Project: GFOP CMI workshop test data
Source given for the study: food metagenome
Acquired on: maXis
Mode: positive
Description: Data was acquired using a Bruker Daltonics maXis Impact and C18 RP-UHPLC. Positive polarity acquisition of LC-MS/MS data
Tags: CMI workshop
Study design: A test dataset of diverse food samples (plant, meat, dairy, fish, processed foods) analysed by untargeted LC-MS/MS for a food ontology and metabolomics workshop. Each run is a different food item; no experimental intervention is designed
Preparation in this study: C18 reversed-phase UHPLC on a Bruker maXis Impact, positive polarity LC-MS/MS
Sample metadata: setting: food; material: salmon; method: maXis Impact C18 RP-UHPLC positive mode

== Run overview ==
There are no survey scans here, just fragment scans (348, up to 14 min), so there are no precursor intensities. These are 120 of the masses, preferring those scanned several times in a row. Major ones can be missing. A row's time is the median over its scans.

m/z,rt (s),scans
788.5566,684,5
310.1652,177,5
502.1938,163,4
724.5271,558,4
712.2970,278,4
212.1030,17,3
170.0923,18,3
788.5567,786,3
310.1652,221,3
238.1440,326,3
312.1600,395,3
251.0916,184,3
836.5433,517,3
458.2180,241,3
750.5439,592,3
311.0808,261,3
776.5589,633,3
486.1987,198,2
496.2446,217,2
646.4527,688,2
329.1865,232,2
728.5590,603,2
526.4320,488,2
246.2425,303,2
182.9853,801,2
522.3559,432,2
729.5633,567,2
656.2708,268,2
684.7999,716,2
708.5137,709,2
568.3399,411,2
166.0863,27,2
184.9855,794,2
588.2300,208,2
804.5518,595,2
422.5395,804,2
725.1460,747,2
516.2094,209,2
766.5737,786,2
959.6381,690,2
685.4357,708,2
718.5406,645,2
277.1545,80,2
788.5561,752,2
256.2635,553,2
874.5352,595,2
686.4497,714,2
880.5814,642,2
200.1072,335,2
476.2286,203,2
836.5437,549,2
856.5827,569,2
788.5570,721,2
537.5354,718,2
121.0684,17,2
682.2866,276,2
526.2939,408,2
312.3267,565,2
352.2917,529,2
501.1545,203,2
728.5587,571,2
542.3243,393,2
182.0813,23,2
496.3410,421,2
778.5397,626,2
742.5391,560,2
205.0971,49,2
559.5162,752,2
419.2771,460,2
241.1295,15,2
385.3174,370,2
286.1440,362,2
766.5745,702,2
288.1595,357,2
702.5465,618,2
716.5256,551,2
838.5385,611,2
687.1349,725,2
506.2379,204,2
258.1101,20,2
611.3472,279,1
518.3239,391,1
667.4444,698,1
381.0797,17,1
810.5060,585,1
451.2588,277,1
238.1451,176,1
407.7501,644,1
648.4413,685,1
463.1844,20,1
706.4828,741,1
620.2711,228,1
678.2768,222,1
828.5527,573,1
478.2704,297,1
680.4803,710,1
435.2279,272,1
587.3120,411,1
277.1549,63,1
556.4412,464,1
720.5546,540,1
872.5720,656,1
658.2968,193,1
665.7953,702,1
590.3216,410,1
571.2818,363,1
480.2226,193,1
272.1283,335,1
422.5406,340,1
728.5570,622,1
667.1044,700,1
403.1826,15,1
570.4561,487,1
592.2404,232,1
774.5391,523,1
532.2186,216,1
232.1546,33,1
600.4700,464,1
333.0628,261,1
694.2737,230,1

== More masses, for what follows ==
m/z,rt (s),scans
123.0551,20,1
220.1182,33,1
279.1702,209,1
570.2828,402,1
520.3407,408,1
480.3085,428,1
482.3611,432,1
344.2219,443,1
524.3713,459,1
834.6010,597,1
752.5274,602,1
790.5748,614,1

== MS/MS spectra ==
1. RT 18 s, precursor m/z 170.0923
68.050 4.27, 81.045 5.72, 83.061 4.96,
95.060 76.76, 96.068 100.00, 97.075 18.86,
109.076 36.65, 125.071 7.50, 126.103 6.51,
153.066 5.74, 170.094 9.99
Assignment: [M+H]+, C7H11N3O2, Cn1cncc1CC(N)C(=O)O, 3-methylhistidine [level 2].
Peak assignments:
68.050 C4H6N+
81.045 C4H5N2+ (piece *c1cncn1C)
83.061 C4H7N2+ (piece *c1cncn1C)
95.060 C5H7N2+ (piece *Cc1cncn1C)
97.075 C5H9N2+ (piece *Cc1cncn1C)
109.076 C6H9N2+
125.071 C6H9N2O+
126.103 C6H12N3+
153.066 C7H9N2O2+
170.094 C7H12N3O2+ precursor

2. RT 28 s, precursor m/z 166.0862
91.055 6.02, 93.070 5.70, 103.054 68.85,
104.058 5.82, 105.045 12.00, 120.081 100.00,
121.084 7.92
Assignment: C9H11NO2, seen as [M+H]+. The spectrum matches Phenylalanine, NC(Cc1ccccc1)C(=O)O (MSI level 2).
Peak assignments:
91.055 C7H7+ benzyl/tropylium
93.070 C7H9+ (piece *Cc1ccccc1)
103.054 C8H7+
120.081 C8H10N+ phenylalanine immonium

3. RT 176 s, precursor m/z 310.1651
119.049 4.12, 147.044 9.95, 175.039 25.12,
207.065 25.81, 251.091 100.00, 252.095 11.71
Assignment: [M]+ of Sinapine (C16H24NO5); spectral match. COc1cc(C=CC(=O)OCC[N+](C)(C)C)cc(OC)c1O.
Peak assignments:
119.049 C8H7O+
147.044 C9H7O2+ coumaroyl acylium
207.065 C11H11O4+ (piece *C(=O)C=Cc1cc(OC)c(O)c(OC)c1)
251.091 C13H15O5+ (piece *CCOC(=O)C=Cc1cc(OC)c(O)c(OC)c1)

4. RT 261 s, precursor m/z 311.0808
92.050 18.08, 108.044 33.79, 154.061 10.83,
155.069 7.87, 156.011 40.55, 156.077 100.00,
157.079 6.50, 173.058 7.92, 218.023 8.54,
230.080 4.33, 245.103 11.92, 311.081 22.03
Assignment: [M+H]+ of C12H14N4O4S, probably Sulfadimethoxine, COc1cc(NS(=O)(=O)c2ccc(N)cc2)nc(OC)n1.
Peak assignments:
92.050 C6H6N+ (piece *c1ccc(N)cc1)
108.044 C6H6NO+
154.061 C6H8N3O2+ (piece *Nc1cc(OC)nc(OC)n1)
156.011 C6H6NO2S+ (piece *S(=O)(=O)c1ccc(N)cc1)
156.077 C6H10N3O2+ (piece *Nc1cc(OC)nc(OC)n1)
218.023 C6H8N3O4S+ (piece *S(=O)(=O)Nc1cc(OC)nc(OC)n1)
245.103 C12H13N4O2+
311.081 C12H15N4O4S+ precursor
Candidates for C12H14N4O4S [M+H]+, with the chance of each:
0.79 Sulfadimethoxine, COc1cc(NS(=O)(=O)c2ccc(N)cc2)nc(OC)n1
0.09 sulphamoprine, COc1cc(OC)nc(NS(=O)(=O)c2ccc(N)cc2)n1
0.05 Sulfadoxine, COc1ncnc(NS(=O)(=O)c2ccc(N)cc2)c1OC
0.07 not listed

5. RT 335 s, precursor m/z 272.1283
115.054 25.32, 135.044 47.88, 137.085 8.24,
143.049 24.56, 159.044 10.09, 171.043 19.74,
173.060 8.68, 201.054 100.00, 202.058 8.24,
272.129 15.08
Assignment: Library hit: Piperyline; C16H17NO3; [M+H]+; O=C(C=CC=Cc1ccc2c(c1)OCO2)N1CCCC1.
Peak assignments:
115.054 C9H7+
135.044 C8H7O2+
143.049 C10H7O+
159.044 C10H7O2+
171.043 C11H7O2+
173.060 C11H9O2+ (piece *C=CC=Cc1ccc2c(c1)OCO2)
201.054 C12H9O3+ (piece *C(=O)C=CC=Cc1ccc2c(c1)OCO2)
272.129 C16H18NO3+ precursor

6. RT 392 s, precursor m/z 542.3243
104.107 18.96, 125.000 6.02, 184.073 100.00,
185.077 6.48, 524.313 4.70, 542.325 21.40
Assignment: LPC 20:5, C28H48NO7P, [M+H]+; lysophosphatidylcholine by its class-specific fragments.
Peak assignments:
104.107 C5H14NO+
125.000 C2H6O4P+
184.073 C5H15NO4P+
524.313 C28H47NO6P+
542.325 C28H49NO7P+ precursor

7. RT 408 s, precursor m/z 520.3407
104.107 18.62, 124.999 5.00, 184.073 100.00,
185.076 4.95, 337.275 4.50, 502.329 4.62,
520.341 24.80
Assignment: Fragments are those of a lysophosphatidylcholine. Mass fits LPC 18:2, C26H50NO7P, as [M+H]+.
Peak assignments:
104.107 C5H14NO+
184.073 C5H15NO4P+
337.275 C21H37O3+
502.329 C26H49NO6P+
520.341 C26H51NO7P+ precursor

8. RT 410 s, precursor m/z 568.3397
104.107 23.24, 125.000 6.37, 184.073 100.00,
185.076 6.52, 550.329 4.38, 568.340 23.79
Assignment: [M+H]+ of LPC 22:6, C30H50NO7P (rule-based lipid annotation).
Peak assignments:
104.107 C5H14NO+
125.000 C2H6O4P+
184.073 C5H15NO4P+
550.329 C30H49NO6P+
568.340 C30H51NO7P+ precursor

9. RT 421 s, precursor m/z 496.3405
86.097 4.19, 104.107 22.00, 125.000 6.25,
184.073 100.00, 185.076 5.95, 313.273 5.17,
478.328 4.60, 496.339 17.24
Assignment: lysophosphatidylcholine; LPC 16:0; C24H50NO7P; [M+H]+.
Peak assignments:
86.097 C5H12N+
104.107 C5H14NO+
125.000 C2H6O4P+
184.073 C5H15NO4P+
313.273 C19H37O3+
478.328 C24H49NO6P+
496.339 C24H51NO7P+ precursor

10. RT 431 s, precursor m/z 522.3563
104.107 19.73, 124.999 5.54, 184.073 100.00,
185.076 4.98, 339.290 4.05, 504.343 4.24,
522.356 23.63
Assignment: [M+H]+ of LPC 18:1, C26H52NO7P (rule-based lipid annotation).
Peak assignments:
104.107 C5H14NO+
124.999 C2H6O4P+
184.073 C5H15NO4P+
339.290 C21H39O3+
504.343 C26H51NO6P+
522.356 C26H53NO7P+ precursor

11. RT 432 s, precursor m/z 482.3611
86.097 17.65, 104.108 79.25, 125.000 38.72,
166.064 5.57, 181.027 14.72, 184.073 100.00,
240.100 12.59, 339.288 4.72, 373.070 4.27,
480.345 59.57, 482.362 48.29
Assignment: Likely the lipid LPC O-16:0 (C24H52NO6P, [M+H]+).
Peak assignments:
86.097 C5H12N+
104.108 C5H14NO+
125.000 C2H6O4P+
166.064 C5H13NO3P+
184.073 C5H15NO4P+
240.100 C8H19NO5P+
339.288 C21H39O3+
482.362 C24H53NO6P+ precursor

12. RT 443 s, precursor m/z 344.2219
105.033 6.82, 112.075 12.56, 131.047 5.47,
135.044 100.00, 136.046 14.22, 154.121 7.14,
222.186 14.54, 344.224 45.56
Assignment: C21H29NO3, seen as [M+H]+. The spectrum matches Piperolein B, O=C(CCCCCCC=Cc1ccc2c(c1)OCO2)N1CCCCC1 (MSI level 2).
Peak assignments:
112.075 C6H10NO+ (piece *C(=O)N1CCCCC1)
135.044 C8H7O2+
222.186 C14H24NO+ (piece *C=CCCCCCCC(=O)N1CCCCC1)
344.224 C21H30NO3+ precursor

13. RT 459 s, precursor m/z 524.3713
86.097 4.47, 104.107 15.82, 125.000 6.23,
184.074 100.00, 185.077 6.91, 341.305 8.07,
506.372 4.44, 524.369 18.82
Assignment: [M+H]+ of LPC 18:0, C26H54NO7P (rule-based lipid annotation).
Peak assignments:
86.097 C5H12N+
104.107 C5H14NO+
125.000 C2H6O4P+
184.074 C5H15NO4P+
341.305 C21H41O3+
524.369 C26H55NO7P+ precursor

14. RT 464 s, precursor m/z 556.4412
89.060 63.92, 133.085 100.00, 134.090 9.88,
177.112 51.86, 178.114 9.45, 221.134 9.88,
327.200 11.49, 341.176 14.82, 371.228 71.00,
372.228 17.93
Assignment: [M+NH4]+ of C28H58O9; probably Octaethylene glycol monododecyl ether, CCCCCCCCCCCCOCCOCCOCCOCCOCCOCCOCCOCCO or a near isomer. Class: Organooxygen compounds.
Peak assignments:
89.060 C4H9O2+
133.085 C6H13O3+
177.112 C8H17O4+
327.200 C14H31O8+
371.228 C16H35O9+

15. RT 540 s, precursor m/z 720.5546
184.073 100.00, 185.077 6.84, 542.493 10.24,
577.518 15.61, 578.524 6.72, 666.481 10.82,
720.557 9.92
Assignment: Lipid: PC 31:0 (C39H78NO8P, [M+H]+).
Peak assignments:
184.073 C5H15NO4P+
542.493 C36H64NO2+
577.518 C37H69O4+
720.557 C39H79NO8P+ precursor

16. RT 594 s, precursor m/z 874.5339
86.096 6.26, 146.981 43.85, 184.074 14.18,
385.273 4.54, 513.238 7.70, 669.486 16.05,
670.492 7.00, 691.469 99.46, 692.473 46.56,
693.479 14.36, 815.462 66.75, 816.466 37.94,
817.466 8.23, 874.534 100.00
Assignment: Lipid PC 42:11 (C50H78NO8P, [M+Na]+); chains and positions are not fixed.
Peak assignments:
86.096 C5H12N+
146.981 C2H5NaO4P+
815.462 C47H69NaO8P+
816.466 C47H70NaO8P+•
874.534 C50H78NNaO8P+ precursor

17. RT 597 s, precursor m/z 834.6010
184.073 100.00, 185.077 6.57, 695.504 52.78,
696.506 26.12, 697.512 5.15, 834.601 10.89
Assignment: [M+H]+ of PC 40:6, C48H84NO8P (rule-based lipid annotation).
Peak assignments:
184.073 C5H15NO4P+
695.504 C40H72O7P+
834.601 C48H85NO8P+ precursor

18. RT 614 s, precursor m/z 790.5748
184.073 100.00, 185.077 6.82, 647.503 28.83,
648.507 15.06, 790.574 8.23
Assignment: ether phosphatidylcholine; PC O-38:7; C46H80NO7P; [M+H]+. Only the total of carbons and double bonds is known.
Peak assignments:
184.073 C5H15NO4P+
790.574 C46H81NO7P+ precursor

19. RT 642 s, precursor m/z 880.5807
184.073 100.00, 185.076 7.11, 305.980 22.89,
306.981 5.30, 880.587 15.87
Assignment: phosphatidylcholine; PC 44:11; C52H82NO8P; [M+H]+.
Peak assignments:
184.073 C5H15NO4P+
880.587 C52H83NO8P+ precursor

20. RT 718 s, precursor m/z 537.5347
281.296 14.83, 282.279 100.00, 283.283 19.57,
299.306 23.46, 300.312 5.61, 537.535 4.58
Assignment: [M+H]+ of C34H68N2O2; a weak lead is N-[2-(hexadecanoylamino)ethyl]hexadecanamide, CCCCCCCCCCCCCCCC(=O)NCCNC(=O)CCCCCCCCCCCCCCC or something close to it.
Peak assignments:
281.296 C18H37N2+
282.279 C18H36NO+
299.306 C18H39N2O+
537.535 C34H69N2O2+ precursor

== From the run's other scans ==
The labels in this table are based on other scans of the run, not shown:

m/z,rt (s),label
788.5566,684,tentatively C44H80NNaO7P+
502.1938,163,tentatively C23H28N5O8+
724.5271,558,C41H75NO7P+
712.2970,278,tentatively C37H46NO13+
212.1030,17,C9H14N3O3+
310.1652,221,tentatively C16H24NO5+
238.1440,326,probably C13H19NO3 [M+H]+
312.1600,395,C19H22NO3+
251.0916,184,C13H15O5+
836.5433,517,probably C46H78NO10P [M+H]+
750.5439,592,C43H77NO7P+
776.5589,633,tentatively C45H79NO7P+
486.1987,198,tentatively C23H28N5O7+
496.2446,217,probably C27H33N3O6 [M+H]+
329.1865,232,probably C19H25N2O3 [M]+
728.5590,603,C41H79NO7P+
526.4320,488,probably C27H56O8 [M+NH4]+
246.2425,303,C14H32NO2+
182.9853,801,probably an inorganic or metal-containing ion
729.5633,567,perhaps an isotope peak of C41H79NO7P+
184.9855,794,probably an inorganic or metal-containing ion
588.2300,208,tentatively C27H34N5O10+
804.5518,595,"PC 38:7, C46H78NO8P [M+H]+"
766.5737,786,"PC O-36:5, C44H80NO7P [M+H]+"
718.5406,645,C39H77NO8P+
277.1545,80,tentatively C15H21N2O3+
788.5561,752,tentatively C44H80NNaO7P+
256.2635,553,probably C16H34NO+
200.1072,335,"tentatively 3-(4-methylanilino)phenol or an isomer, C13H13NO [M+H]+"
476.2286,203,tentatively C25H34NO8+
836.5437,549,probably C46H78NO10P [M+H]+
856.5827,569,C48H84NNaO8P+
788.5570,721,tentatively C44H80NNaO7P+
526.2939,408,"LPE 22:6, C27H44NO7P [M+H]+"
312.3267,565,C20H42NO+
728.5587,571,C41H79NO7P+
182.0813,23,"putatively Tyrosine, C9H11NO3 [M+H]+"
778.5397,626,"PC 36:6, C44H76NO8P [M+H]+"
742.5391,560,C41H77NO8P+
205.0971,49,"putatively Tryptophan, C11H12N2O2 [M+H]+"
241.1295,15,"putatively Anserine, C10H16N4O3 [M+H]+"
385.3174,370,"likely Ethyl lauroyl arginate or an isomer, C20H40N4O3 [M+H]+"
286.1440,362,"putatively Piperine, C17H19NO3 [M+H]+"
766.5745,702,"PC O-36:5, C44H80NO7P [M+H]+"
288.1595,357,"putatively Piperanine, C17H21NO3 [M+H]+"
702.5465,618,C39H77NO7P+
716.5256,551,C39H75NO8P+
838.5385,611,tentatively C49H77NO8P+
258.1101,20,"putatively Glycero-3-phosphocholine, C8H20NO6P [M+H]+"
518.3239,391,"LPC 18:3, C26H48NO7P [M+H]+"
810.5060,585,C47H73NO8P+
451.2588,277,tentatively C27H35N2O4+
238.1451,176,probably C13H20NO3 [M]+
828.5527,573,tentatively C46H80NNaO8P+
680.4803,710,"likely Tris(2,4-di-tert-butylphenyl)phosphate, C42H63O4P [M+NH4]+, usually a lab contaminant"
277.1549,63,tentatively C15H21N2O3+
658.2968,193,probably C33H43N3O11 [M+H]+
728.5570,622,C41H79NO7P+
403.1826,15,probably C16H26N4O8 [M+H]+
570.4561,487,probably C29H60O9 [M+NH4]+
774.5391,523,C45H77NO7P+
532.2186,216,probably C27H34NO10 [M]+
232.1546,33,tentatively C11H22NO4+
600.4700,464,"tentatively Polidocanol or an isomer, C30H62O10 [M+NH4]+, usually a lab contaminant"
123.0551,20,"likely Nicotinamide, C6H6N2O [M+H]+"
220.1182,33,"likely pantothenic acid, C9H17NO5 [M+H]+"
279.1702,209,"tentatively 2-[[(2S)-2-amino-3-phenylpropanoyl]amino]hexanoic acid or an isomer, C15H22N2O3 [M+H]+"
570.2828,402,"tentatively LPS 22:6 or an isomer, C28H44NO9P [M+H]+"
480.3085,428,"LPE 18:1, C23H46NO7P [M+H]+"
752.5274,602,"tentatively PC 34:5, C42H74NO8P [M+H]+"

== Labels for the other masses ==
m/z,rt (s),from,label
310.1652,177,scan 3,"putatively Sinapine, C16H24NO5 [M]+"
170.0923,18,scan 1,"putatively 3-methylhistidine, C7H11N3O2 [M+H]+"
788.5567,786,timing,probably [M+Na]+ of the molecule that gives 766.5737 (PC O-36:5)
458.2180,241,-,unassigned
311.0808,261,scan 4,"likely Sulfadimethoxine, C12H14N4O4S [M+H]+, often an added standard"
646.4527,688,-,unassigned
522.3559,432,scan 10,"LPC 18:1, C26H52NO7P [M+H]+"
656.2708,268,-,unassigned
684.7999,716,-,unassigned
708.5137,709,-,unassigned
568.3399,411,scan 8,"LPC 22:6, C30H50NO7P [M+H]+"
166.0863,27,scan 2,"putatively Phenylalanine, C9H11NO2 [M+H]+"
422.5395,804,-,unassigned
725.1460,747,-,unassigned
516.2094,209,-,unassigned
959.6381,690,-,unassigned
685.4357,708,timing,"probably [M+Na]+ of the molecule that gives 680.4803 (likely Tris(2,4-di-tert-butylphenyl)phosphate), usually a lab contaminant"
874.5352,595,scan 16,"PC 42:11, C50H78NO8P [M+Na]+"
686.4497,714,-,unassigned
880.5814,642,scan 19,"PC 44:11, C52H82NO8P [M+H]+"
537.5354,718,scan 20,"tentatively N-[2-(hexadecanoylamino)ethyl]hexadecanamide or an isomer, C34H68N2O2 [M+H]+, usually a lab contaminant"
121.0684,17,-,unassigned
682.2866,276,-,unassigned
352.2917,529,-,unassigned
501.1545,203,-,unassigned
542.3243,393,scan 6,"LPC 20:5, C28H48NO7P [M+H]+"
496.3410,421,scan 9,"LPC 16:0, C24H50NO7P [M+H]+"
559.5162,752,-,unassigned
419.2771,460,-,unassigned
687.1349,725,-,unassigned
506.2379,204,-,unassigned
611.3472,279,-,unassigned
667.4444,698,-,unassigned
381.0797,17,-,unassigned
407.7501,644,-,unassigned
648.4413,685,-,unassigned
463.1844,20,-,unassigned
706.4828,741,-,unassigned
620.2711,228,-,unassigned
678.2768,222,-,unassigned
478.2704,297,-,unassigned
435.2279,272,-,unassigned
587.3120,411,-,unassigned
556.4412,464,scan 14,"likely Octaethylene glycol monododecyl ether or an isomer, C28H58O9 [M+NH4]+, usually a lab contaminant"
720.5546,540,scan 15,"PC 31:0, C39H78NO8P [M+H]+"
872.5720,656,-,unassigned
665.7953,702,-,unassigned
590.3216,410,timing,probably [M+Na]+ of the molecule that gives 568.3399 (LPC 22:6)
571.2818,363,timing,probably [2M+H]+ of the molecule that gives 286.1440 (putatively Piperine)
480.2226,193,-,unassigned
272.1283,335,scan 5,"putatively Piperyline, C16H17NO3 [M+H]+"
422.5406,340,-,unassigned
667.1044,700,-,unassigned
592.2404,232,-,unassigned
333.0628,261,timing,"probably [M+Na]+ of the molecule that gives 311.0808 (likely Sulfadimethoxine), often an added standard"
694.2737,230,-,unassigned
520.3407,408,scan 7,"LPC 18:2, C26H50NO7P [M+H]+"
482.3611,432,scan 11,"likely LPC O-16:0, C24H52NO6P [M+H]+"
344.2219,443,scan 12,"putatively Piperolein B, C21H29NO3 [M+H]+"
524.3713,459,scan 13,"LPC 18:0, C26H54NO7P [M+H]+"
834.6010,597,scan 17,"PC 40:6, C48H84NO8P [M+H]+"
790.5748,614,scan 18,"PC O-38:7, C46H80NO7P [M+H]+"

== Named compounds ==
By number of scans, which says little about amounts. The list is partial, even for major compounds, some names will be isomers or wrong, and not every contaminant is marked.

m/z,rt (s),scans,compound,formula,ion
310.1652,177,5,putatively Sinapine,C16H24NO5,[M]+
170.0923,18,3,putatively 3-methylhistidine,C7H11N3O2,[M+H]+
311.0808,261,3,"likely Sulfadimethoxine, often an added standard",C12H14N4O4S,[M+H]+
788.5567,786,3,PC O-36:5,C44H80NO7P,probably [M+Na]+
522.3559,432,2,LPC 18:1,C26H52NO7P,[M+H]+
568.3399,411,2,LPC 22:6,C30H50NO7P,[M+H]+
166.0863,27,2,putatively Phenylalanine,C9H11NO2,[M+H]+
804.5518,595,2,PC 38:7,C46H78NO8P,[M+H]+
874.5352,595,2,PC 42:11,C50H78NO8P,[M+Na]+
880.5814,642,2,PC 44:11,C52H82NO8P,[M+H]+
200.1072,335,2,tentatively 3-(4-methylanilino)phenol or an isomer,C13H13NO,[M+H]+
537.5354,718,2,"tentatively N-[2-(hexadecanoylamino)ethyl]hexadecanamide or an isomer, usually a lab contaminant",C34H68N2O2,[M+H]+
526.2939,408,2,LPE 22:6,C27H44NO7P,[M+H]+
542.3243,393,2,LPC 20:5,C28H48NO7P,[M+H]+
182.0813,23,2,putatively Tyrosine,C9H11NO3,[M+H]+
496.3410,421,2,LPC 16:0,C24H50NO7P,[M+H]+
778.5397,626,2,PC 36:6,C44H76NO8P,[M+H]+
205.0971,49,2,putatively Tryptophan,C11H12N2O2,[M+H]+
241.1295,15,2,putatively Anserine,C10H16N4O3,[M+H]+
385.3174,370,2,likely Ethyl lauroyl arginate or an isomer,C20H40N4O3,[M+H]+
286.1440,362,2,putatively Piperine,C17H19NO3,[M+H]+
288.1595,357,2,putatively Piperanine,C17H21NO3,[M+H]+
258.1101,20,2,putatively Glycero-3-phosphocholine,C8H20NO6P,[M+H]+
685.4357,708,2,"likely Tris(2,4-di-tert-butylphenyl)phosphate, usually a lab contaminant",C42H63O4P,probably [M+Na]+
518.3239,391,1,LPC 18:3,C26H48NO7P,[M+H]+
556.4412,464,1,"likely Octaethylene glycol monododecyl ether or an isomer, usually a lab contaminant",C28H58O9,[M+NH4]+
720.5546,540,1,PC 31:0,C39H78NO8P,[M+H]+
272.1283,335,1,putatively Piperyline,C16H17NO3,[M+H]+
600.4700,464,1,"tentatively Polidocanol or an isomer, usually a lab contaminant",C30H62O10,[M+NH4]+
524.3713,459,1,LPC 18:0,C26H54NO7P,[M+H]+
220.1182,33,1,likely pantothenic acid,C9H17NO5,[M+H]+
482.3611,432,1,likely LPC O-16:0,C24H52NO6P,[M+H]+
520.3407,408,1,LPC 18:2,C26H50NO7P,[M+H]+
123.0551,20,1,likely Nicotinamide,C6H6N2O,[M+H]+
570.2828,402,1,tentatively LPS 22:6 or an isomer,C28H44NO9P,[M+H]+
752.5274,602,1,tentatively PC 34:5,C42H74NO8P,[M+H]+
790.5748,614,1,PC O-38:7,C46H80NO7P,[M+H]+
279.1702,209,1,tentatively 2-[[(2S)-2-amino-3-phenylpropanoyl]amino]hexanoic acid or an isomer,C15H22N2O3,[M+H]+
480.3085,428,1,LPE 18:1,C23H46NO7P,[M+H]+
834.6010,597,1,PC 40:6,C48H84NO8P,[M+H]+
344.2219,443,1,putatively Piperolein B,C21H29NO3,[M+H]+